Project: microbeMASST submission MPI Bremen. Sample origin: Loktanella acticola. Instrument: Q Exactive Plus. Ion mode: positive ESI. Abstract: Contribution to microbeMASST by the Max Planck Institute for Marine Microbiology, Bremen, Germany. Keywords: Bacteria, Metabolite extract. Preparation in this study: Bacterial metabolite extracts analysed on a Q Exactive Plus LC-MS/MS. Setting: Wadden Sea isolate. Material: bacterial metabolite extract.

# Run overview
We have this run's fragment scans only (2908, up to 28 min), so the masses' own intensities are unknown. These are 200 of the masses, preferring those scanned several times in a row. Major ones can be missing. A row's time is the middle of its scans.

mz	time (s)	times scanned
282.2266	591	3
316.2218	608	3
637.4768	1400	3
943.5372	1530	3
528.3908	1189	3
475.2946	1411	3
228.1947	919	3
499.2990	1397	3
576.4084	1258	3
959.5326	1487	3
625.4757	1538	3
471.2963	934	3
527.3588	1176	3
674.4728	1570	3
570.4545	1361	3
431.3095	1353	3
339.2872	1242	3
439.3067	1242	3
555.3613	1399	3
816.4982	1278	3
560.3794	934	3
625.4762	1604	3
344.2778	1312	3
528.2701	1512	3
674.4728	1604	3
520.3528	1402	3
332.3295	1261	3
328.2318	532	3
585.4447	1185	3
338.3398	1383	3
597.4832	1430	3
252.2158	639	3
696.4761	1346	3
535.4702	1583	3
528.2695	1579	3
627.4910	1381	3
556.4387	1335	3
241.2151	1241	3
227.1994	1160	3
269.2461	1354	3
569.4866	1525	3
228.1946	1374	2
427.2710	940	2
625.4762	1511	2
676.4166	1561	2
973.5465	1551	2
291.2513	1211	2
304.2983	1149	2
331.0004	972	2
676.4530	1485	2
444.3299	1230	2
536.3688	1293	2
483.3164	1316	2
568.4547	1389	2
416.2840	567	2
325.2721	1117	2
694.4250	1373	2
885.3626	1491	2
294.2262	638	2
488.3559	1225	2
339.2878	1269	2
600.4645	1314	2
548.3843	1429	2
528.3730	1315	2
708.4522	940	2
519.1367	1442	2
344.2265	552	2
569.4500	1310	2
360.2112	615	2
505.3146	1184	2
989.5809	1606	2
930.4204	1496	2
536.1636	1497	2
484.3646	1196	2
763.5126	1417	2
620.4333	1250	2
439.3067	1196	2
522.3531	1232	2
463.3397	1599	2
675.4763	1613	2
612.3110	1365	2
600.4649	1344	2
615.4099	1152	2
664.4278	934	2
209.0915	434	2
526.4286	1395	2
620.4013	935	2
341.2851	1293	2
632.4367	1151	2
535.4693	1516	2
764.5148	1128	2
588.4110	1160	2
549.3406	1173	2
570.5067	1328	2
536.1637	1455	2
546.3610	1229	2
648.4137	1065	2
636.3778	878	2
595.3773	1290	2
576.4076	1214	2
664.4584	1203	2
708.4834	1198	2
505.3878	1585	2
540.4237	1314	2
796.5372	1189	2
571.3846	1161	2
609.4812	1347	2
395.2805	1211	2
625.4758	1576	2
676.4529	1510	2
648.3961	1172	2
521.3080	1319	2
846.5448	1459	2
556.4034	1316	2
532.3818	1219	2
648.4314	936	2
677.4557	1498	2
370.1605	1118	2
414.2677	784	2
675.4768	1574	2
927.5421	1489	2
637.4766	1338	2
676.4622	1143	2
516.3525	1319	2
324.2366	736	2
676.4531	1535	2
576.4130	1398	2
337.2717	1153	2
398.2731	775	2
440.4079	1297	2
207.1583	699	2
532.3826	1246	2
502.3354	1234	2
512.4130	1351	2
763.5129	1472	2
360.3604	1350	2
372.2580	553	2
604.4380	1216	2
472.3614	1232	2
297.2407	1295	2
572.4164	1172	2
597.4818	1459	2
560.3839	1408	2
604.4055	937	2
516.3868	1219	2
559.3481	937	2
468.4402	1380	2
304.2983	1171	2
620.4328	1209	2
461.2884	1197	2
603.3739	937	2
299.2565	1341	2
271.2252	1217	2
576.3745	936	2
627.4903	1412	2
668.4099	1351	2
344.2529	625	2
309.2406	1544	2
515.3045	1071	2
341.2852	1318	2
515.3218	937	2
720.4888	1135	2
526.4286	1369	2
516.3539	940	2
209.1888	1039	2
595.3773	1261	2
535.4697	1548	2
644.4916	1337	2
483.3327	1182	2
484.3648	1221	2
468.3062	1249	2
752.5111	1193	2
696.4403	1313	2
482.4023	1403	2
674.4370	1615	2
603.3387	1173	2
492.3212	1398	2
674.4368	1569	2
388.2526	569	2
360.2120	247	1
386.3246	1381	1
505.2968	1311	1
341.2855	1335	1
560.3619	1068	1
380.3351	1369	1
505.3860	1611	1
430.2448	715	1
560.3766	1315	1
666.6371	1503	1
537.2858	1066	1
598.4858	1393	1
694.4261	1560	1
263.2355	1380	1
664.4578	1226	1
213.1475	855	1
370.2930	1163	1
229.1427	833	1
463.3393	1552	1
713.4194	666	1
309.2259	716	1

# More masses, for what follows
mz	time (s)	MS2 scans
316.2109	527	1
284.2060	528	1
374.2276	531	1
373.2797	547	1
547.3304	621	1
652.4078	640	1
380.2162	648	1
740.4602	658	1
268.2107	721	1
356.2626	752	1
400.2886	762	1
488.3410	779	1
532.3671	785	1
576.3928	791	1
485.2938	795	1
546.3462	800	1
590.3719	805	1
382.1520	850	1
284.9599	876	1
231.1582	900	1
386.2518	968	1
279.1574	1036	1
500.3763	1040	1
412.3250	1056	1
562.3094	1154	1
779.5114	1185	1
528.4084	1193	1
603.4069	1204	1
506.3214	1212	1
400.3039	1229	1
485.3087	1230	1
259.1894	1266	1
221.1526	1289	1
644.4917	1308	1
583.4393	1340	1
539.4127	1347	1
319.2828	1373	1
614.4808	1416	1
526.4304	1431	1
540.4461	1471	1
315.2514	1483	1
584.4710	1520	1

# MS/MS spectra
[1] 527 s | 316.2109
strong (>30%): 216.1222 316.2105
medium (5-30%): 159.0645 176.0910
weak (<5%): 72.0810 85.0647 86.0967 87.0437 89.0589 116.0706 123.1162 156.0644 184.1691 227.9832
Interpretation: Tentatively COC(=O)CCC(=O)OCCN1C(C)(C)CC(O)CC1(C)C (C16H29NO5, [M+H]+).
Structure candidates for C16H29NO5 [M+H]+, most likely first:
0.63 COC(=O)CCC(=O)OCCN1C(C)(C)CC(O)CC1(C)C
0.06 C=C(CC(=O)OC)OOCCN1C(C)(C)CC(O)CC1(C)C
0.03 COC(=O)CCC(=O)OCCN1C(C)(C)CCC(O)C1(C)C
0.28 not listed
Annotated peaks:
159.0645 C7H11O4+
176.0910 C7H14NO4+
216.1222 C10H18NO4+
316.2105 precursor

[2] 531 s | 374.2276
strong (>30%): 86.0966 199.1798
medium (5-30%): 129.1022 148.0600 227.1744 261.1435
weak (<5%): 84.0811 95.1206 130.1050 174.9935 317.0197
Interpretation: Tentatively Ile-Ile-Glu, CCC(C)C(N)C(=O)NC(C(=O)NC(CCC(=O)O)C(=O)O)C(C)CC or a related isomer (C17H31N3O6, [M+H]+).
Structure candidates for C17H31N3O6 [M+H]+, most likely first:
0.16 Ile-Ile-Glu, CCC(C)C(N)C(=O)NC(C(=O)NC(CCC(=O)O)C(=O)O)C(C)CC
0.10 Leu-Leu-Glu, CC(C)CC(N)C(=O)NC(CC(C)C)C(=O)NC(CCC(=O)O)C(=O)O
0.07 Ile-Leu-Glu, CCC(C)C(N)C(=O)NC(CC(C)C)C(=O)NC(CCC(=O)O)C(=O)O
0.05 Leu-Ile-Glu, CCC(C)C(NC(=O)C(N)CC(C)C)C(=O)NC(CCC(=O)O)C(=O)O
0.62 not listed
Annotated peaks:
86.0966 C5H12N+
129.1022 C6H13N2O+
148.0600 C5H10NO4+
199.1798 C11H23N2O+
227.1744 C12H23N2O2+
261.1435 C11H21N2O5+

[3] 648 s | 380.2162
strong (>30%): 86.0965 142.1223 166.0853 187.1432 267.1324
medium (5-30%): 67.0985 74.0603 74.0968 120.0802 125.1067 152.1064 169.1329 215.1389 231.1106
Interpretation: Tentatively Ile-Thr-Phe, CCC(C)C(N)C(=O)NC(C(=O)NC(Cc1ccccc1)C(=O)O)C(C)O or a related isomer (C19H29N3O5, [M+H]+).
Annotated peaks:
74.0603 C3H8NO+
74.0968 C4H12N+
86.0965 C5H12N+
120.0802 C8H10N+
125.1067 C7H13N2+
142.1223 C8H16NO+
152.1064 C9H14NO+
166.0853 C9H12NO2+
169.1329 C9H17N2O+
187.1432 C9H19N2O2+
215.1389 C10H19N2O3+

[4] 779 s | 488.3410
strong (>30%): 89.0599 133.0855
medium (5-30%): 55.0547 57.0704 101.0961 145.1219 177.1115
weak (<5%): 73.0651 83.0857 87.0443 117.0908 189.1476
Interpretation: Tentatively CCCCOCCOCCOCCOCCOCCOCCOCCOCCOCCO (C22H46O10, [M+NH4]+).
Structure candidates for C22H46O10 [M+NH4]+, most likely first:
0.64 CCCCOCCOCCOCCOCCOCCOCCOCCOCCOCCO
0.36 not listed
Annotated peaks:
55.0547 C4H7+
57.0704 C4H9+
83.0857 C6H11+
89.0599 C4H9O2+
101.0961 C6H13O+
133.0855 C6H13O3+
145.1219 C8H17O2+
177.1115 C8H17O4+

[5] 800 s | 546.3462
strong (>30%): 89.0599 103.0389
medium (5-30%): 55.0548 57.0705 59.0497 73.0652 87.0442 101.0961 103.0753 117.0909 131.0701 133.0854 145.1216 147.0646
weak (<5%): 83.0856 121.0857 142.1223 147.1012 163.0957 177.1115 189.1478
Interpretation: Tentatively CCCCOCCOCCOCCOCCOCCOCCOCCOCCOCCOCC(=O)O (C24H48O12, [M+NH4]+).
Structure candidates for C24H48O12 [M+NH4]+, most likely first:
0.66 CCCCOCCOCCOCCOCCOCCOCCOCCOCCOCCOCC(=O)O
0.34 not listed
Annotated peaks:
55.0548 C4H7+
57.0705 C4H9+
59.0497 C3H7O+
73.0652 C4H9O+
83.0856 C6H11+
87.0442 C4H7O2+
89.0599 C4H9O2+
101.0961 C6H13O+
103.0389 C4H7O3+
103.0753 C5H11O2+
117.0909 C6H13O2+
131.0701 C6H11O3+
133.0854 C6H13O3+
145.1216 C8H17O2+
147.0646 C6H11O4+
177.1115 C8H17O4+
189.1478 C10H21O3+

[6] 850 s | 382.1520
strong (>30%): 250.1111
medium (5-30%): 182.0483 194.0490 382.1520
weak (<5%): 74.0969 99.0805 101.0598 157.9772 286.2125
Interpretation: Likely CSc1nc(NCC=C(C)C)c2ncn(C3OC(CO)C(O)C3O)c2n1 (C16H23N5O4S, [M+H]+).
Structure candidates for C16H23N5O4S [M+H]+, most likely first:
0.73 CSc1nc(NCC=C(C)C)c2ncn(C3OC(CO)C(O)C3O)c2n1
0.27 not listed
Annotated peaks:
194.0490 C7H8N5S+
250.1111 C11H16N5S+ from *n1cnc2c(NCC=C(C)C)nc(SC)nc21
382.1520 precursor

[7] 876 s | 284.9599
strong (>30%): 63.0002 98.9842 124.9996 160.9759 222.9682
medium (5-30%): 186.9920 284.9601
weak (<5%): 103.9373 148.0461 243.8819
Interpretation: Tris(2-chloroethyl) phosphate, C6H12Cl3O4P, [M+H]+, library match (level 2). SMILES O=P(OCCCl)(OCCCl)OCCCl

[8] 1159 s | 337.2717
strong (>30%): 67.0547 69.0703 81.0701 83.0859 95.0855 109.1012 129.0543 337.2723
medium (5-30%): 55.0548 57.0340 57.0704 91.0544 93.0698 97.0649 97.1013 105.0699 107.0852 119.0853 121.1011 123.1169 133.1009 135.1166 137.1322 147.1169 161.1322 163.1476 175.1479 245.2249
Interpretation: A weak lead: MG 18:2, C21H38O4, [M+H-H2O]+.
Annotated peaks:
55.0548 C4H7+
57.0340 C3H5O+
57.0704 C4H9+
67.0547 C5H7+
69.0703 C5H9+
81.0701 C6H9+
83.0859 C6H11+
91.0544 C7H7+
93.0698 C7H9+
95.0855 C7H11+
97.0649 C6H9O+
97.1013 C7H13+
105.0699 C8H9+
107.0852 C8H11+
109.1012 C8H13+
119.0853 C9H11+
121.1011 C9H13+
123.1169 C9H15+
129.0543 C6H9O3+
133.1009 C10H13+
135.1166 C10H15+
137.1322 C10H17+
147.1169 C11H15+
161.1322 C12H17+
163.1476 C12H19+
175.1479 C13H19+
337.2723 precursor

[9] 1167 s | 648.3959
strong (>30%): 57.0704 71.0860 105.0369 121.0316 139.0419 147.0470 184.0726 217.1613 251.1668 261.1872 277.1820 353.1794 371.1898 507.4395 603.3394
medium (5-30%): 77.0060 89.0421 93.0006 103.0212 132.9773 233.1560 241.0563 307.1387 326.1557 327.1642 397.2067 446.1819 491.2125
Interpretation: ether phosphatidylcholine; PC O-28:8; C36H58NO7P; [M+H]+.
Annotated peaks:
57.0704 C4H9+
71.0860 C5H11+
184.0726 C5H15NO4P+
251.1668 C18H21N+•
277.1820 C20H23N+•

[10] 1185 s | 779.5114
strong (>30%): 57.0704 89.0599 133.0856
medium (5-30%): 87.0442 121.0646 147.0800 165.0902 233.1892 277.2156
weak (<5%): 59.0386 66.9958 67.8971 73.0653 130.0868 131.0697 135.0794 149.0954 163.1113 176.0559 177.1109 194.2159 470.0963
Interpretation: Tentatively Triton X-100.13, CC(C)(C)CC(C)(C)c1ccc(OCCOCCOCCOCCOCCOCCOCCOCCOCCOCCOCCOCCOCCO)cc1 (C40H74O14, [M+H]+). Likely class: Benzene and substituted derivatives.
Structure candidates for C40H74O14 [M+H]+, most likely first:
0.54 Triton X-100.13, CC(C)(C)CC(C)(C)c1ccc(OCCOCCOCCOCCOCCOCCOCCOCCOCCOCCOCCOCCOCCO)cc1
0.05 CCCCCCCCc1ccc(OCCOCCOCCOCCOCCOCCOCCOCCOCCOCCOCCOCCOCCO)cc1
0.41 not listed
Annotated peaks:
57.0704 C4H9+
87.0442 C4H7O2+
89.0599 C4H9O2+
121.0646 C8H9O+
133.0856 C6H13O3+
147.0800 C10H11O+
165.0902 C10H13O2+
233.1892 C16H25O+
277.2156 C18H29O2+

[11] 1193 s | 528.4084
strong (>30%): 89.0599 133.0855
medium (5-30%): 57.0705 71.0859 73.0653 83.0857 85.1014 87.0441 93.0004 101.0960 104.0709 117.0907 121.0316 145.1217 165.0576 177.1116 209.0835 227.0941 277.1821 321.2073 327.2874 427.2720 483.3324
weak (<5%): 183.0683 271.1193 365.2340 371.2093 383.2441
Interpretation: Tentatively CCCCCCCCCCOCCOCCOCCOCCOCCOCCOCCOCCO or a related isomer (C26H54O9, [M+NH4]+). Likely class: Organooxygen compounds.
Annotated peaks:
57.0705 C4H9+
71.0859 C5H11+
73.0653 C4H9O+
83.0857 C6H11+
85.1014 C6H13+
87.0441 C4H7O2+
89.0599 C4H9O2+
101.0960 C6H13O+
117.0907 C6H13O2+
133.0855 C6H13O3+
145.1217 C8H17O2+
177.1116 C8H17O4+

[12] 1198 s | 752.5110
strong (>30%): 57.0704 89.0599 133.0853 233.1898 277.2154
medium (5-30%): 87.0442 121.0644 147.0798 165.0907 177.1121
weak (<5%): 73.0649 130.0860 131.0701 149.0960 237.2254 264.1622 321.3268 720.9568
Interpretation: Likely CC(C)(C)CC(C)(C)c1ccc(OCCOCCOCCOCCOCCOCCOCCOCCOCCOCCOCCOCCO)cc1 (C38H70O13, [M+NH4]+). Likely class: Benzene and substituted derivatives.
Structure candidates for C38H70O13 [M+NH4]+, most likely first:
0.75 CC(C)(C)CC(C)(C)c1ccc(OCCOCCOCCOCCOCCOCCOCCOCCOCCOCCOCCOCCO)cc1
0.04 CCCCCCCCc1ccc(OCCOCCOCCOCCOCCOCCOCCOCCOCCOCCOCCOCCO)cc1
0.21 not listed
Annotated peaks:
57.0704 C4H9+ from *C(C)(C)C
87.0442 C4H7O2+
89.0599 C4H9O2+ from *CCOCCO
121.0644 C8H9O+
131.0701 C6H11O3+
133.0853 C6H13O3+ from *CCOCCOCCO
147.0798 C10H11O+
165.0907 C10H13O2+
177.1121 C8H17O4+ from *CCOCCOCCOCCO
233.1898 C16H25O+ from *CCOc1ccc(C(C)(C)CC(C)(C)C)cc1
277.2154 C18H29O2+ from *CCOCCOc1ccc(C(C)(C)CC(C)(C)C)cc1

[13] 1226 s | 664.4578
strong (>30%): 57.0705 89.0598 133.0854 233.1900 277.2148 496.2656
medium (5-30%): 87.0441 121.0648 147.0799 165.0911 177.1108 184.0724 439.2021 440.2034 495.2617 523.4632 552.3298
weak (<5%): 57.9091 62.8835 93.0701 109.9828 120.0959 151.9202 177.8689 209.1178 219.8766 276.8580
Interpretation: Tentatively Oxtoxynol-10, CC(C)(C)CC(C)(C)c1ccc(OCCOCCOCCOCCOCCOCCOCCOCCOCCOCCO)cc1 (C34H62O11, [M+NH4]+).
Structure candidates for C34H62O11 [M+NH4]+, most likely first:
0.52 Oxtoxynol-10, CC(C)(C)CC(C)(C)c1ccc(OCCOCCOCCOCCOCCOCCOCCOCCOCCOCCO)cc1
0.03 CCCCCCCCc1ccccc1OCCOCCOCCOCCOCCOCCOCCOCCOCCOCCO
0.03 CCCCCC(C)(C)c1ccc(OCCOCCOCCOCCOCCOCCOCCOCCOCCOCCO)cc1
0.42 not listed
Annotated peaks:
57.0705 C4H9+
87.0441 C4H7O2+
89.0598 C4H9O2+
93.0701 C7H9+
121.0648 C8H9O+
133.0854 C6H13O3+
147.0799 C10H11O+
165.0911 C10H13O2+
209.1178 C12H17O3+
233.1900 C16H25O+
277.2148 C18H29O2+

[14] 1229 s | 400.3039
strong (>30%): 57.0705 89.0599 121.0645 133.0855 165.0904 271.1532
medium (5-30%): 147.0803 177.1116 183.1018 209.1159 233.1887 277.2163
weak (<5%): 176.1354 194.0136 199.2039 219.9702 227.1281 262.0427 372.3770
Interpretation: Likely Triton X-45(n=4), CC(C)(C)CC(C)(C)c1ccc(OCCOCCOCCOCCO)cc1 (C22H38O5, [M+NH4]+).
Structure candidates for C22H38O5 [M+NH4]+, most likely first:
0.79 Triton X-45(n=4), CC(C)(C)CC(C)(C)c1ccc(OCCOCCOCCOCCO)cc1
0.21 not listed
Annotated peaks:
57.0705 C4H9+ from *C(C)(C)C
121.0645 C8H9O+
147.0803 C10H11O+
165.0904 C10H13O2+
183.1018 C10H15O3+
209.1159 C12H17O3+
227.1281 C12H19O4+
271.1532 C14H23O5+ from *c1ccc(OCCOCCOCCOCCO)cc1

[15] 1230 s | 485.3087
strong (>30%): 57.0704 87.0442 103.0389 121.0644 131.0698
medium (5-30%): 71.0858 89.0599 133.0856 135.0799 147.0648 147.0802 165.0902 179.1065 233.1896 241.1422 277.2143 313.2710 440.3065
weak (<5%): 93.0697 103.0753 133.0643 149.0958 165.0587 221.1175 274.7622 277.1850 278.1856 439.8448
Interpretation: Tentatively CCCCCCCCc1ccc(OCCOCCOCCOCCOCCOCC(=O)O)cc1 or a related isomer (C26H44O8, [M+H]+).
Annotated peaks:
57.0704 C4H9+
71.0858 C5H11+
87.0442 C4H7O2+
89.0599 C4H9O2+
103.0389 C4H7O3+
121.0644 C8H9O+
131.0698 C6H11O3+
133.0856 C6H13O3+
135.0799 C9H11O+
147.0648 C6H11O4+
147.0802 C10H11O+
165.0902 C10H13O2+
179.1065 C11H15O2+
233.1896 C16H25O+
241.1422 C13H21O4+

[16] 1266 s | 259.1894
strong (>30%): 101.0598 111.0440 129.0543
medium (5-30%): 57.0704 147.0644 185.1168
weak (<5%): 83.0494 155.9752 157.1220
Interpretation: Putatively dibutyladipate (C14H26O4, [M+H]+): CCCCOC(=O)CCCCC(=O)OCCCC.
Annotated peaks:
57.0704 C4H9+ from *CCCC
83.0494 C5H7O+
101.0598 C5H9O2+ from *C(=O)OCCCC
111.0440 C6H7O2+
129.0543 C6H9O3+
147.0644 C6H11O4+
157.1220 C9H17O2+ from *CCCCC(=O)OCCCC
185.1168 C10H17O3+ from *C(=O)CCCCC(=O)OCCCC

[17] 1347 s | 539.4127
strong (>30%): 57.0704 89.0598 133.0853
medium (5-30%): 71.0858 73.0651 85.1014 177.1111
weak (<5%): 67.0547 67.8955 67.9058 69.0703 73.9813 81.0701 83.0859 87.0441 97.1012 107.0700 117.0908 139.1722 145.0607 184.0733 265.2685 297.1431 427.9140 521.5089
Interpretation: [M+H]+ of C28H58O9; probably Octaethylene glycol monododecyl ether, CCCCCCCCCCCCOCCOCCOCCOCCOCCOCCOCCOCCO or a near isomer. Likely class: Organooxygen compounds.
Annotated peaks:
57.0704 C4H9+
71.0858 C5H11+
73.0651 C4H9O+
85.1014 C6H13+
87.0441 C4H7O2+
89.0598 C4H9O2+
117.0908 C6H13O2+
133.0853 C6H13O3+
177.1111 C8H17O4+

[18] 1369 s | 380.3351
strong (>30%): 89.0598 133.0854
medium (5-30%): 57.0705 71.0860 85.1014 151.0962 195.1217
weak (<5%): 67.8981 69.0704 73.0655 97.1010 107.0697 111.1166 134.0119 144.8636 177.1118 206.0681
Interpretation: [M+NH4]+ of C20H42O5; probably 3,6,9,12-Tetraoxatetracosan-1-ol, CCCCCCCCCCCCOCCOCCOCCOCCO or a near isomer.
Annotated peaks:
57.0705 C4H9+
71.0860 C5H11+
85.1014 C6H13+
151.0962 C6H15O4+
195.1217 C8H19O5+

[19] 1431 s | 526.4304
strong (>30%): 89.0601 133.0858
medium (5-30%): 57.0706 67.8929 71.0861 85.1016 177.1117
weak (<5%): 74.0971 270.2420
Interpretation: Tentatively CCCCCCCCCCCCCOCCOCCOCCOCCOCCOCCOCCO or a related isomer (C27H56O8, [M+NH4]+).
Structure candidates for C27H56O8 [M+NH4]+, most likely first:
0.40 CCCCCCCCCCCCCOCCOCCOCCOCCOCCOCCOCCO
0.04 CC(C)CCCCCCCCCCOCCOCCOCCOCCOCCOCCOCCO
0.56 not listed
Annotated peaks:
57.0706 C4H9+
71.0861 C5H11+
85.1016 C6H13+
270.2420 C16H32NO2+

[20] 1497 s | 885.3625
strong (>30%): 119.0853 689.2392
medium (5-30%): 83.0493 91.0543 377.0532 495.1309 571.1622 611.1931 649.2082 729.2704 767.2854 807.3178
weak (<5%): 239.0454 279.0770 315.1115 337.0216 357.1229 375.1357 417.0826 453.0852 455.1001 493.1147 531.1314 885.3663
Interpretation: Tentatively CC(C)(c1ccccc1)c1ccc(OP2(=O)OCC3(CO2)COP(=O)(Oc2ccc(C(C)(C)c4ccccc4)cc2C(C)(C)c2ccccc2)OC3)c(C(C)(C)c2ccccc2)c1 (C53H58O8P2, [M+H]+).
Structure candidates for C53H58O8P2 [M+H]+, most likely first:
0.58 CC(C)(c1ccccc1)c1ccc(OP2(=O)OCC3(CO2)COP(=O)(Oc2ccc(C(C)(C)c4ccccc4)cc2C(C)(C)c2ccccc2)OC3)c(C(C)(C)c2ccccc2)c1
0.42 not listed
Annotated peaks:
83.0493 C5H7O+
91.0543 C7H7+
119.0853 C9H11+
377.0532 C14H19O8P2+
495.1309 C23H29O8P2+
531.1314 C26H29O8P2+
571.1622 C29H33O8P2+
611.1931 C32H37O8P2+
649.2082 C35H39O8P2+
689.2392 C38H43O8P2+
729.2704 C41H47O8P2+
767.2854 C51H45O3P2+
807.3178 C47H53O8P2+ (C6H6 lost)
885.3663 precursor

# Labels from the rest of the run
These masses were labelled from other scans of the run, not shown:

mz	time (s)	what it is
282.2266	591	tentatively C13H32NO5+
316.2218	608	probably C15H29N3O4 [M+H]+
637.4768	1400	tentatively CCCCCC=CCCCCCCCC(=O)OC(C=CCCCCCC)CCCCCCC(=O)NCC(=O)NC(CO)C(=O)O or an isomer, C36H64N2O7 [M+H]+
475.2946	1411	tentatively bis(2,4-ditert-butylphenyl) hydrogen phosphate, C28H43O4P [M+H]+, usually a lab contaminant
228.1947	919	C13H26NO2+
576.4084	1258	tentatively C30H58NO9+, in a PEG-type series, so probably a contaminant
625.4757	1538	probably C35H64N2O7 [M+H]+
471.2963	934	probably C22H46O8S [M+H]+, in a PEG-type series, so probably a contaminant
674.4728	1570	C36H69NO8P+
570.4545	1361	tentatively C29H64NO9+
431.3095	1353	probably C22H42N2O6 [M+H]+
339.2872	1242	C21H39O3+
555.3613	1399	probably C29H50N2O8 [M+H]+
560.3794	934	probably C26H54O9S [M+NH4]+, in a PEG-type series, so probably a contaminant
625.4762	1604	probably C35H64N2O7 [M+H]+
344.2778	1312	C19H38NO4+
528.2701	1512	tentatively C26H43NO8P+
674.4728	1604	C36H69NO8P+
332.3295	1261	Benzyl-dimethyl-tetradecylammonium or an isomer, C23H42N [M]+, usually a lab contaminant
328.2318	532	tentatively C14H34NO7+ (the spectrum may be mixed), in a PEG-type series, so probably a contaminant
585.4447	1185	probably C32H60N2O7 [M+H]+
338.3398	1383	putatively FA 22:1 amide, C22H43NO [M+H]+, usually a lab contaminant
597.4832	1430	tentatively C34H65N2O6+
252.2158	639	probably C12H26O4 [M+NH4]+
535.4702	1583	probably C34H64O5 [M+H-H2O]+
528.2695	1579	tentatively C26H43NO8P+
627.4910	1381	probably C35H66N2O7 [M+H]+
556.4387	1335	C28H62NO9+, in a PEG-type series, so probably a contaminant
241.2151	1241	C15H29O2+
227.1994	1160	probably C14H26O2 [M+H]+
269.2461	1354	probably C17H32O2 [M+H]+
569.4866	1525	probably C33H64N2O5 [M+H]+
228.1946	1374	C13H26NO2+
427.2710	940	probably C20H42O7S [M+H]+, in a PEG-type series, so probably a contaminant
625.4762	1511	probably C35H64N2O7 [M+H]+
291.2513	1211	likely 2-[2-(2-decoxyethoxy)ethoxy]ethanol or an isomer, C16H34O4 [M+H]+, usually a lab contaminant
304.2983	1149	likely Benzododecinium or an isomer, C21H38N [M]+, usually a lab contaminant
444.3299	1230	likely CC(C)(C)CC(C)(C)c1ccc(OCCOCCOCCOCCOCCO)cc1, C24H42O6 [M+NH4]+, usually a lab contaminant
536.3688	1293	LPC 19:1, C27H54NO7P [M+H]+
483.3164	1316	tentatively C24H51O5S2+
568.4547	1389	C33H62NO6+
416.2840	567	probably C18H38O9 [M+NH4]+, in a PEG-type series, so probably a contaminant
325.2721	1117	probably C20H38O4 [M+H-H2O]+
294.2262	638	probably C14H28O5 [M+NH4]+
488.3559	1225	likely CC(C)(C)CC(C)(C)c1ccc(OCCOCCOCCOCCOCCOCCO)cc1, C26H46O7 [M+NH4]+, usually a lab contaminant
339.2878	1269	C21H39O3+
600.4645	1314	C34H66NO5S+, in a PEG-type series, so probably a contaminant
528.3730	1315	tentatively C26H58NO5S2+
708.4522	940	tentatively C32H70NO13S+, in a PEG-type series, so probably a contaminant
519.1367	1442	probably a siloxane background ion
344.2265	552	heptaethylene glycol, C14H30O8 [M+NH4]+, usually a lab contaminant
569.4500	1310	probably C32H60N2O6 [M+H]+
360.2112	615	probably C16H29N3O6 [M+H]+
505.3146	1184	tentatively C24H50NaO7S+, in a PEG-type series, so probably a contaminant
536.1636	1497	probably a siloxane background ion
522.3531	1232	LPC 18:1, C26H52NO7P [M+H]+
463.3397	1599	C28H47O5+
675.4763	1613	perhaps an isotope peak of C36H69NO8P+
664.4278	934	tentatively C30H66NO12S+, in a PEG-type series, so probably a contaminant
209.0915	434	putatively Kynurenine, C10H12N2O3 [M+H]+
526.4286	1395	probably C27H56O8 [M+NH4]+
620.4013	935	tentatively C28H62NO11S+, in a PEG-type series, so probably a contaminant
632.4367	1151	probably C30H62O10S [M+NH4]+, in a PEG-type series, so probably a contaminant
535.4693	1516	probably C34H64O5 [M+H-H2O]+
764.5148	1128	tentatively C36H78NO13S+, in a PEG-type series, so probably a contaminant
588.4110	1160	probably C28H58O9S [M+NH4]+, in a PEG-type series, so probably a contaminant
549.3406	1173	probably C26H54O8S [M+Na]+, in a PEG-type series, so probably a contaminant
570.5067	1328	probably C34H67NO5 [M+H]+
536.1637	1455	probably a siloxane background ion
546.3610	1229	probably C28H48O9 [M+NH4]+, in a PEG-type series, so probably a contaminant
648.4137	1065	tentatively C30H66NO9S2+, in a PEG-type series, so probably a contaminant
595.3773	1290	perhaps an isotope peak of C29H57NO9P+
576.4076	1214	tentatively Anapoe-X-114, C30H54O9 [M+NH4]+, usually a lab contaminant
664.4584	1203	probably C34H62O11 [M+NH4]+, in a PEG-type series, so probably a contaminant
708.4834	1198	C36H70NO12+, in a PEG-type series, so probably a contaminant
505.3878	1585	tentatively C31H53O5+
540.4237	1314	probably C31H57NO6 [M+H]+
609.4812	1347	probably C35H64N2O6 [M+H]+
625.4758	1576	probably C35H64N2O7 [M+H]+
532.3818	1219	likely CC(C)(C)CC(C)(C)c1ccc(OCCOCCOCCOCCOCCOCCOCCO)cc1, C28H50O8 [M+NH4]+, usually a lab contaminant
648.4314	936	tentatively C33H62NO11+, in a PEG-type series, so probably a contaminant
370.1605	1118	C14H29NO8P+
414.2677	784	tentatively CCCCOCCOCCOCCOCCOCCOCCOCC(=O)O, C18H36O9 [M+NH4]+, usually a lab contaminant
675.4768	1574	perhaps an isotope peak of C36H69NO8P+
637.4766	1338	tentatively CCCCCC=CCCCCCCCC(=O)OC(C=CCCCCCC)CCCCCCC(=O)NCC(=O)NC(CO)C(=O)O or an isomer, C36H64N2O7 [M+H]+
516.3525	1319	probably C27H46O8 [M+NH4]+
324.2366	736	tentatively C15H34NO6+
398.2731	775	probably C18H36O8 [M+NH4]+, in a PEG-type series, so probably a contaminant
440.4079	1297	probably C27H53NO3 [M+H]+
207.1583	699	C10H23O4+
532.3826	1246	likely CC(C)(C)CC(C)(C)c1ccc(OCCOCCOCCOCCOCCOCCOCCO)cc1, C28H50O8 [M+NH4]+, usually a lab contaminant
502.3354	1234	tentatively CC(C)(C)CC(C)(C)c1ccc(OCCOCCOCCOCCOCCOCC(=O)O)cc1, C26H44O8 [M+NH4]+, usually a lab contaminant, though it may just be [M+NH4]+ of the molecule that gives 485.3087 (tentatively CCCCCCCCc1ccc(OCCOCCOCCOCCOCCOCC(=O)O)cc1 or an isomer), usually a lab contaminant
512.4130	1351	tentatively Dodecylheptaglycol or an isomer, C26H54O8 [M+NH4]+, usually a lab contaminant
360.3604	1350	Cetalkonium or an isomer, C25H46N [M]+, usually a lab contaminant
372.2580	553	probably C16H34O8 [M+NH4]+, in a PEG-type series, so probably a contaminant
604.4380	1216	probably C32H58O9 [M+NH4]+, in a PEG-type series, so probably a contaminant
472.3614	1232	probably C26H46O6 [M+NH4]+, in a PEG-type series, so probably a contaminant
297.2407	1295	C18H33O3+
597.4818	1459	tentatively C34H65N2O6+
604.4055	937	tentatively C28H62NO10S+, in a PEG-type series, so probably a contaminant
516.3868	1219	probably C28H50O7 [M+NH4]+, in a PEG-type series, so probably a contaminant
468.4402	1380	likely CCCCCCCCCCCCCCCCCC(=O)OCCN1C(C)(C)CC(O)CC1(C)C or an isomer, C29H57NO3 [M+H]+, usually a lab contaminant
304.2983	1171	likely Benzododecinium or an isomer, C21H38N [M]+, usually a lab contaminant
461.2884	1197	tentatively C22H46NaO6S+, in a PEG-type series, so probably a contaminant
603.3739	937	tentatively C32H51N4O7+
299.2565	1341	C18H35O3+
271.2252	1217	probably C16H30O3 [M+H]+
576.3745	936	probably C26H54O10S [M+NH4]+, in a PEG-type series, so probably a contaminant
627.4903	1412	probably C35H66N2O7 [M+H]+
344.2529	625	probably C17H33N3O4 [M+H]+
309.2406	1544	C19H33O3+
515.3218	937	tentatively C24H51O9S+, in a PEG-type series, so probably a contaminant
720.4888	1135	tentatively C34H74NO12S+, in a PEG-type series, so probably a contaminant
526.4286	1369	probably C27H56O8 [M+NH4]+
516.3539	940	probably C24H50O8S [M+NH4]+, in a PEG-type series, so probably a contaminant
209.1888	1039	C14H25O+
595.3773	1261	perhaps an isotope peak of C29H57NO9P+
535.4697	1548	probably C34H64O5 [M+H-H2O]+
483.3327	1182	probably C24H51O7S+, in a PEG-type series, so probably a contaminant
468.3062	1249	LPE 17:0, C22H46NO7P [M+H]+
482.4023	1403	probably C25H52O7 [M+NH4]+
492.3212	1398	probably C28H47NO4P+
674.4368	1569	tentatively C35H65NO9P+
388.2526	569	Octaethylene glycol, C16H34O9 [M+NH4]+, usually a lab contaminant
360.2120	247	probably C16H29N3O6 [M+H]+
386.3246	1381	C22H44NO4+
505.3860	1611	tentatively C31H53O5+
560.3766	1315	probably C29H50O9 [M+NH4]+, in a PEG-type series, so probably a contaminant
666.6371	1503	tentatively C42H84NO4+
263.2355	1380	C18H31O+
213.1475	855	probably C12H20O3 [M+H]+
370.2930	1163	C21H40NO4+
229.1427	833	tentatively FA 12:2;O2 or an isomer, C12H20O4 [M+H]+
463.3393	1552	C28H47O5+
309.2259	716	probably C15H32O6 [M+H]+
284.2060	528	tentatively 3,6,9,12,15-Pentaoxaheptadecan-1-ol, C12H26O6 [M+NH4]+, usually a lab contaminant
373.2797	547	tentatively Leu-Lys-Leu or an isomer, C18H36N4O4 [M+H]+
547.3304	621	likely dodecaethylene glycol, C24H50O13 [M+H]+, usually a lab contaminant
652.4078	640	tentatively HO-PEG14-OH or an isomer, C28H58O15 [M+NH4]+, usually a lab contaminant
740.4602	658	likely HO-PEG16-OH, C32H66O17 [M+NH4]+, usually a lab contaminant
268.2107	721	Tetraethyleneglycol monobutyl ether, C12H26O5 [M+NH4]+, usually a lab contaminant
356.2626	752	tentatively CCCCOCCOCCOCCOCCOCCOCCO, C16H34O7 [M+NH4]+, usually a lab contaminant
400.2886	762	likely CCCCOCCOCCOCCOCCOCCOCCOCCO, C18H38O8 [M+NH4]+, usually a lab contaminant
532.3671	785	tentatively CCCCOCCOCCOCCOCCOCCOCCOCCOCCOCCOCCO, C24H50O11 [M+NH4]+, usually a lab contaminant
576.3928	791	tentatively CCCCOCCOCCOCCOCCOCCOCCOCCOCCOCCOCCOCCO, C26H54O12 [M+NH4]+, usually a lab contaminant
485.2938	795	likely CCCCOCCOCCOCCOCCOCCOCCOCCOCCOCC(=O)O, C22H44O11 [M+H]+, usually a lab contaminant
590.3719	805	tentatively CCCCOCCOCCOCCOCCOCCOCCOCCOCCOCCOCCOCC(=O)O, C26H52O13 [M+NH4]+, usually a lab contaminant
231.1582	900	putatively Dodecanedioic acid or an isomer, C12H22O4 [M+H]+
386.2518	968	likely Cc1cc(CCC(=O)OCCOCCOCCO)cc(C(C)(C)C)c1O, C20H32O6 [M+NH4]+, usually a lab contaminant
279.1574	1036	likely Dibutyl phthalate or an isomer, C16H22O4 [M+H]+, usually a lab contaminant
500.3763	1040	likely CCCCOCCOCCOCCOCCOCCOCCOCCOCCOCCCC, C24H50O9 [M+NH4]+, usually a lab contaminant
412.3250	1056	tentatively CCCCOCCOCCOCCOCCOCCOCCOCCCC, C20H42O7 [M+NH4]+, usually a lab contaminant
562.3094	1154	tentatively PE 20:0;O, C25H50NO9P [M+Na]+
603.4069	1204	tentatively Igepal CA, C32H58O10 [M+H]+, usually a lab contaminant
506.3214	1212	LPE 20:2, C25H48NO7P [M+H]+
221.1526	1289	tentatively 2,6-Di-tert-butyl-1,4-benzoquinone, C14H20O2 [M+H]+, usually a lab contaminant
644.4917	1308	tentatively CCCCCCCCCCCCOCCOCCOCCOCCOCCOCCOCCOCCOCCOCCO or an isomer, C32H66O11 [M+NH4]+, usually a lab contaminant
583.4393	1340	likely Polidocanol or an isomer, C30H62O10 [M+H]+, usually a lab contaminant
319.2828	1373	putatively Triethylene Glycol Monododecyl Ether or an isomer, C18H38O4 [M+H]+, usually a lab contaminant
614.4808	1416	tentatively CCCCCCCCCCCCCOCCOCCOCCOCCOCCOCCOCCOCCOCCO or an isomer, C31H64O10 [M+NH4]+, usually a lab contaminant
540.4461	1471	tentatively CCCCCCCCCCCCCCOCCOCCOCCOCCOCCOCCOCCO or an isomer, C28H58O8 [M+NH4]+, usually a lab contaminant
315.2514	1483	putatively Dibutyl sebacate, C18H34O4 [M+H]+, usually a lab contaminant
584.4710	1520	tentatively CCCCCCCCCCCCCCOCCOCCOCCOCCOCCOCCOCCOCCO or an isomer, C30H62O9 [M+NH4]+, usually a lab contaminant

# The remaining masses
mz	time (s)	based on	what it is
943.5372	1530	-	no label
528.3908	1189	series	probably an ethoxylated polymer, in a series 44.026 Da apart in neutral mass
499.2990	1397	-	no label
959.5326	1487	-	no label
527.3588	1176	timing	probably [M+H]+ of the molecule that gives 549.3406 (C26H54O8S), in a PEG-type series, so probably a contaminant
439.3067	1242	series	probably an ethoxylated polymer, in a series 44.026 Da apart in neutral mass
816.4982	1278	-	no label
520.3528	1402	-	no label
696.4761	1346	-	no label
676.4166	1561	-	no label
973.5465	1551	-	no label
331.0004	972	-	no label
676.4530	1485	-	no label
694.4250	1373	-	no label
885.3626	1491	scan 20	tentatively CC(C)(c1ccccc1)c1ccc(OP2(=O)OCC3(CO2)COP(=O)(Oc2ccc(C(C)(C)c4ccccc4)cc2C(C)(C)c2ccccc2)OC3)c(C(C)(C)c2ccccc2)c1, C53H58O8P2 [M+H]+, usually a lab contaminant
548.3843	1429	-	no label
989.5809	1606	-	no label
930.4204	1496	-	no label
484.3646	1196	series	probably an ethoxylated polymer, in a series 44.026 Da apart in neutral mass
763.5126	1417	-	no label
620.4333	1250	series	probably an ethoxylated polymer, in a series 44.026 Da apart in neutral mass
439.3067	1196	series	probably an ethoxylated polymer, in a series 44.026 Da apart in neutral mass
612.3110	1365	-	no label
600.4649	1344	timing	probably [M+NH4]+ of the molecule that gives 583.4393 (likely Polidocanol or an isomer), usually a lab contaminant
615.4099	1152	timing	probably [M+H]+ of the molecule that gives 632.4367 (C30H62O10S), in a PEG-type series, so probably a contaminant
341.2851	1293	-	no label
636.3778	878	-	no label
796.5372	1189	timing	probably [M+NH4]+ of the molecule that gives 779.5114 (tentatively Triton X-100.13), usually a lab contaminant
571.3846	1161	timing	probably [M+H]+ of the molecule that gives 588.4110 (C28H58O9S), in a PEG-type series, so probably a contaminant
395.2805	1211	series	probably an ethoxylated polymer, in a series 44.026 Da apart in neutral mass
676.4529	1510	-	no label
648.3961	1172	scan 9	PC O-28:8, C36H58NO7P [M+H]+
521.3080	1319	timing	probably [M+Na]+ of the molecule that gives 516.3525 (C27H46O8)
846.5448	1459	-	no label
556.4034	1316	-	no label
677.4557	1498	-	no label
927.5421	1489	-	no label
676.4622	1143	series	probably an ethoxylated polymer, in a series 44.026 Da apart in neutral mass
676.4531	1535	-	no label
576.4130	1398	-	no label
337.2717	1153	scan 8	tentatively MG 18:2, C21H38O4 [M+H-H2O]+
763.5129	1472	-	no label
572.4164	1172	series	probably an ethoxylated polymer, in a series 44.026 Da apart in neutral mass
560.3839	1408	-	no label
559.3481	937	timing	probably [M+H]+ of the molecule that gives 576.3745 (C26H54O10S), in a PEG-type series, so probably a contaminant
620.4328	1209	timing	probably [M+NH4]+ of the molecule that gives 603.4069 (tentatively Igepal CA), usually a lab contaminant
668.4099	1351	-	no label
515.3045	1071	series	probably an ethoxylated polymer, in a series 44.026 Da apart in neutral mass
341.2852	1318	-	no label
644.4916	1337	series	probably an ethoxylated polymer, in a series 44.026 Da apart in neutral mass
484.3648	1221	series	probably an ethoxylated polymer, in a series 44.026 Da apart in neutral mass
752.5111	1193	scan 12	likely CC(C)(C)CC(C)(C)c1ccc(OCCOCCOCCOCCOCCOCCOCCOCCOCCOCCOCCOCCO)cc1, C38H70O13 [M+NH4]+, usually a lab contaminant
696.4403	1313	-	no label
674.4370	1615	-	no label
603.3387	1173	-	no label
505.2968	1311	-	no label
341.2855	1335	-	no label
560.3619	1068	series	probably an ethoxylated polymer, in a series 44.026 Da apart in neutral mass
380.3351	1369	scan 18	likely 3,6,9,12-Tetraoxatetracosan-1-ol or an isomer, C20H42O5 [M+NH4]+, usually a lab contaminant
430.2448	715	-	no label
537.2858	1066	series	probably an ethoxylated polymer, in a series 44.026 Da apart in neutral mass
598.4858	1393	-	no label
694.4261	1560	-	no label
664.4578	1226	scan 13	tentatively Oxtoxynol-10, C34H62O11 [M+NH4]+, usually a lab contaminant
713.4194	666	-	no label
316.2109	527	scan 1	tentatively COC(=O)CCC(=O)OCCN1C(C)(C)CC(O)CC1(C)C, C16H29NO5 [M+H]+, usually a lab contaminant
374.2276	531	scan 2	tentatively Ile-Ile-Glu or an isomer, C17H31N3O6 [M+H]+
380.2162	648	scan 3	tentatively Ile-Thr-Phe or an isomer, C19H29N3O5 [M+H]+
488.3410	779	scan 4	tentatively CCCCOCCOCCOCCOCCOCCOCCOCCOCCOCCO, C22H46O10 [M+NH4]+, usually a lab contaminant
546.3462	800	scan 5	tentatively CCCCOCCOCCOCCOCCOCCOCCOCCOCCOCCOCC(=O)O, C24H48O12 [M+NH4]+, usually a lab contaminant
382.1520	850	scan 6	likely CSc1nc(NCC=C(C)C)c2ncn(C3OC(CO)C(O)C3O)c2n1, C16H23N5O4S [M+H]+
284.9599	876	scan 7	putatively Tris(2-chloroethyl) phosphate, C6H12Cl3O4P [M+H]+, usually a lab contaminant
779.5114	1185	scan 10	tentatively Triton X-100.13, C40H74O14 [M+H]+, usually a lab contaminant
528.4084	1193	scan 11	tentatively CCCCCCCCCCOCCOCCOCCOCCOCCOCCOCCOCCO or an isomer, C26H54O9 [M+NH4]+, usually a lab contaminant
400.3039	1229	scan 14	likely Triton X-45(n=4), C22H38O5 [M+NH4]+, usually a lab contaminant
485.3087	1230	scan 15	tentatively CCCCCCCCc1ccc(OCCOCCOCCOCCOCCOCC(=O)O)cc1 or an isomer, C26H44O8 [M+H]+, usually a lab contaminant
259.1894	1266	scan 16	putatively dibutyladipate, C14H26O4 [M+H]+, usually a lab contaminant
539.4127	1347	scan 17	likely Octaethylene glycol monododecyl ether or an isomer, C28H58O9 [M+H]+, usually a lab contaminant
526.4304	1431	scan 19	tentatively CCCCCCCCCCCCCOCCOCCOCCOCCOCCOCCOCCO or an isomer, C27H56O8 [M+NH4]+, usually a lab contaminant

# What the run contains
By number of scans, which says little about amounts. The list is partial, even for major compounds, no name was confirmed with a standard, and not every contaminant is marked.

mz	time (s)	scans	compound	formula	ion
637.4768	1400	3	tentatively CCCCCC=CCCCCCCCC(=O)OC(C=CCCCCCC)CCCCCCC(=O)NCC(=O)NC(CO)C(=O)O or an isomer	C36H64N2O7	[M+H]+
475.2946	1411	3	tentatively bis(2,4-ditert-butylphenyl) hydrogen phosphate, usually a lab contaminant	C28H43O4P	[M+H]+
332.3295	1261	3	Benzyl-dimethyl-tetradecylammonium or an isomer, usually a lab contaminant	C23H42N	[M]+
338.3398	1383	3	putatively FA 22:1 amide, usually a lab contaminant	C22H43NO	[M+H]+
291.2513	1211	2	likely 2-[2-(2-decoxyethoxy)ethoxy]ethanol or an isomer, usually a lab contaminant	C16H34O4	[M+H]+
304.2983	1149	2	likely Benzododecinium or an isomer, usually a lab contaminant	C21H38N	[M]+
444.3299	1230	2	likely CC(C)(C)CC(C)(C)c1ccc(OCCOCCOCCOCCOCCO)cc1, usually a lab contaminant	C24H42O6	[M+NH4]+
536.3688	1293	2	LPC 19:1	C27H54NO7P	[M+H]+
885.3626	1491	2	tentatively CC(C)(c1ccccc1)c1ccc(OP2(=O)OCC3(CO2)COP(=O)(Oc2ccc(C(C)(C)c4ccccc4)cc2C(C)(C)c2ccccc2)OC3)c(C(C)(C)c2ccccc2)c1, usually a lab contaminant	C53H58O8P2	[M+H]+
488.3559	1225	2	likely CC(C)(C)CC(C)(C)c1ccc(OCCOCCOCCOCCOCCOCCO)cc1, usually a lab contaminant	C26H46O7	[M+NH4]+
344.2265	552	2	heptaethylene glycol, usually a lab contaminant	C14H30O8	[M+NH4]+
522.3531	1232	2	LPC 18:1	C26H52NO7P	[M+H]+
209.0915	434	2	putatively Kynurenine	C10H12N2O3	[M+H]+
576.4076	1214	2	tentatively Anapoe-X-114, usually a lab contaminant	C30H54O9	[M+NH4]+
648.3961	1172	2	PC O-28:8	C36H58NO7P	[M+H]+
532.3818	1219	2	likely CC(C)(C)CC(C)(C)c1ccc(OCCOCCOCCOCCOCCOCCOCCO)cc1, usually a lab contaminant	C28H50O8	[M+NH4]+
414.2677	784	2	tentatively CCCCOCCOCCOCCOCCOCCOCCOCC(=O)O, usually a lab contaminant	C18H36O9	[M+NH4]+
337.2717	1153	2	tentatively MG 18:2	C21H38O4	[M+H-H2O]+
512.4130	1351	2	tentatively Dodecylheptaglycol or an isomer, usually a lab contaminant	C26H54O8	[M+NH4]+
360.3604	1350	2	Cetalkonium or an isomer, usually a lab contaminant	C25H46N	[M]+
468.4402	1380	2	likely CCCCCCCCCCCCCCCCCC(=O)OCCN1C(C)(C)CC(O)CC1(C)C or an isomer, usually a lab contaminant	C29H57NO3	[M+H]+
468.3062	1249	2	LPE 17:0	C22H46NO7P	[M+H]+
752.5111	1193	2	likely CC(C)(C)CC(C)(C)c1ccc(OCCOCCOCCOCCOCCOCCOCCOCCOCCOCCOCCOCCO)cc1, usually a lab contaminant	C38H70O13	[M+NH4]+
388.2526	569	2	Octaethylene glycol, usually a lab contaminant	C16H34O9	[M+NH4]+
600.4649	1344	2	likely Polidocanol or an isomer, usually a lab contaminant	C30H62O10	probably [M+NH4]+
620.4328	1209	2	tentatively Igepal CA, usually a lab contaminant	C32H58O10	probably [M+NH4]+
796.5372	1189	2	tentatively Triton X-100.13, usually a lab contaminant	C40H74O14	probably [M+NH4]+
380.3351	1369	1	likely 3,6,9,12-Tetraoxatetracosan-1-ol or an isomer, usually a lab contaminant	C20H42O5	[M+NH4]+
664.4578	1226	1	tentatively Oxtoxynol-10, usually a lab contaminant	C34H62O11	[M+NH4]+
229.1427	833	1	tentatively FA 12:2;O2 or an isomer	C12H20O4	[M+H]+
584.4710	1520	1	tentatively CCCCCCCCCCCCCCOCCOCCOCCOCCOCCOCCOCCOCCO or an isomer, usually a lab contaminant	C30H62O9	[M+NH4]+
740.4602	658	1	likely HO-PEG16-OH, usually a lab contaminant	C32H66O17	[M+NH4]+
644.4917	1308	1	tentatively CCCCCCCCCCCCOCCOCCOCCOCCOCCOCCOCCOCCOCCOCCO or an isomer, usually a lab contaminant	C32H66O11	[M+NH4]+
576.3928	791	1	tentatively CCCCOCCOCCOCCOCCOCCOCCOCCOCCOCCOCCOCCO, usually a lab contaminant	C26H54O12	[M+NH4]+
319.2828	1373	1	putatively Triethylene Glycol Monododecyl Ether or an isomer, usually a lab contaminant	C18H38O4	[M+H]+
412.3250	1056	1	tentatively CCCCOCCOCCOCCOCCOCCOCCOCCCC, usually a lab contaminant	C20H42O7	[M+NH4]+
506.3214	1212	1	LPE 20:2	C25H48NO7P	[M+H]+
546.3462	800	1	tentatively CCCCOCCOCCOCCOCCOCCOCCOCCOCCOCCOCC(=O)O, usually a lab contaminant	C24H48O12	[M+NH4]+
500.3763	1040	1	likely CCCCOCCOCCOCCOCCOCCOCCOCCOCCOCCCC, usually a lab contaminant	C24H50O9	[M+NH4]+
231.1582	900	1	putatively Dodecanedioic acid or an isomer	C12H22O4	[M+H]+
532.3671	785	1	tentatively CCCCOCCOCCOCCOCCOCCOCCOCCOCCOCCOCCO, usually a lab contaminant	C24H50O11	[M+NH4]+
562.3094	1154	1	tentatively PE 20:0;O	C25H50NO9P	[M+Na]+
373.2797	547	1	tentatively Leu-Lys-Leu or an isomer	C18H36N4O4	[M+H]+
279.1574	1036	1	likely Dibutyl phthalate or an isomer, usually a lab contaminant	C16H22O4	[M+H]+
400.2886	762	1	likely CCCCOCCOCCOCCOCCOCCOCCOCCO, usually a lab contaminant	C18H38O8	[M+NH4]+
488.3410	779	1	tentatively CCCCOCCOCCOCCOCCOCCOCCOCCOCCOCCO, usually a lab contaminant	C22H46O10	[M+NH4]+
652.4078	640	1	tentatively HO-PEG14-OH or an isomer, usually a lab contaminant	C28H58O15	[M+NH4]+
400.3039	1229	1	likely Triton X-45(n=4), usually a lab contaminant	C22H38O5	[M+NH4]+
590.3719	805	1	tentatively CCCCOCCOCCOCCOCCOCCOCCOCCOCCOCCOCCOCC(=O)O, usually a lab contaminant	C26H52O13	[M+NH4]+
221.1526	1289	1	tentatively 2,6-Di-tert-butyl-1,4-benzoquinone, usually a lab contaminant	C14H20O2	[M+H]+
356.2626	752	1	tentatively CCCCOCCOCCOCCOCCOCCOCCO, usually a lab contaminant	C16H34O7	[M+NH4]+
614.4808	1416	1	tentatively CCCCCCCCCCCCCOCCOCCOCCOCCOCCOCCOCCOCCOCCO or an isomer, usually a lab contaminant	C31H64O10	[M+NH4]+
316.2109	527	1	tentatively COC(=O)CCC(=O)OCCN1C(C)(C)CC(O)CC1(C)C, usually a lab contaminant	C16H29NO5	[M+H]+
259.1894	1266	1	putatively dibutyladipate, usually a lab contaminant	C14H26O4	[M+H]+
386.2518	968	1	likely Cc1cc(CCC(=O)OCCOCCOCCO)cc(C(C)(C)C)c1O, usually a lab contaminant	C20H32O6	[M+NH4]+
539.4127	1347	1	likely Octaethylene glycol monododecyl ether or an isomer, usually a lab contaminant	C28H58O9	[M+H]+
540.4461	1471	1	tentatively CCCCCCCCCCCCCCOCCOCCOCCOCCOCCOCCOCCO or an isomer, usually a lab contaminant	C28H58O8	[M+NH4]+
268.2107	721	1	Tetraethyleneglycol monobutyl ether, usually a lab contaminant	C12H26O5	[M+NH4]+
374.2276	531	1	tentatively Ile-Ile-Glu or an isomer	C17H31N3O6	[M+H]+
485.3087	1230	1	tentatively CCCCCCCCc1ccc(OCCOCCOCCOCCOCCOCC(=O)O)cc1 or an isomer, usually a lab contaminant	C26H44O8	[M+H]+
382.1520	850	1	likely CSc1nc(NCC=C(C)C)c2ncn(C3OC(CO)C(O)C3O)c2n1	C16H23N5O4S	[M+H]+
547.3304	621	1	likely dodecaethylene glycol, usually a lab contaminant	C24H50O13	[M+H]+
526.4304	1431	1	tentatively CCCCCCCCCCCCCOCCOCCOCCOCCOCCOCCOCCO or an isomer, usually a lab contaminant	C27H56O8	[M+NH4]+
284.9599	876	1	putatively Tris(2-chloroethyl) phosphate, usually a lab contaminant	C6H12Cl3O4P	[M+H]+
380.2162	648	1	tentatively Ile-Thr-Phe or an isomer	C19H29N3O5	[M+H]+
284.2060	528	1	tentatively 3,6,9,12,15-Pentaoxaheptadecan-1-ol, usually a lab contaminant	C12H26O6	[M+NH4]+
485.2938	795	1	likely CCCCOCCOCCOCCOCCOCCOCCOCCOCCOCC(=O)O, usually a lab contaminant	C22H44O11	[M+H]+
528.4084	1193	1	tentatively CCCCCCCCCCOCCOCCOCCOCCOCCOCCOCCOCCO or an isomer, usually a lab contaminant	C26H54O9	[M+NH4]+
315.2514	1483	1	putatively Dibutyl sebacate, usually a lab contaminant	C18H34O4	[M+H]+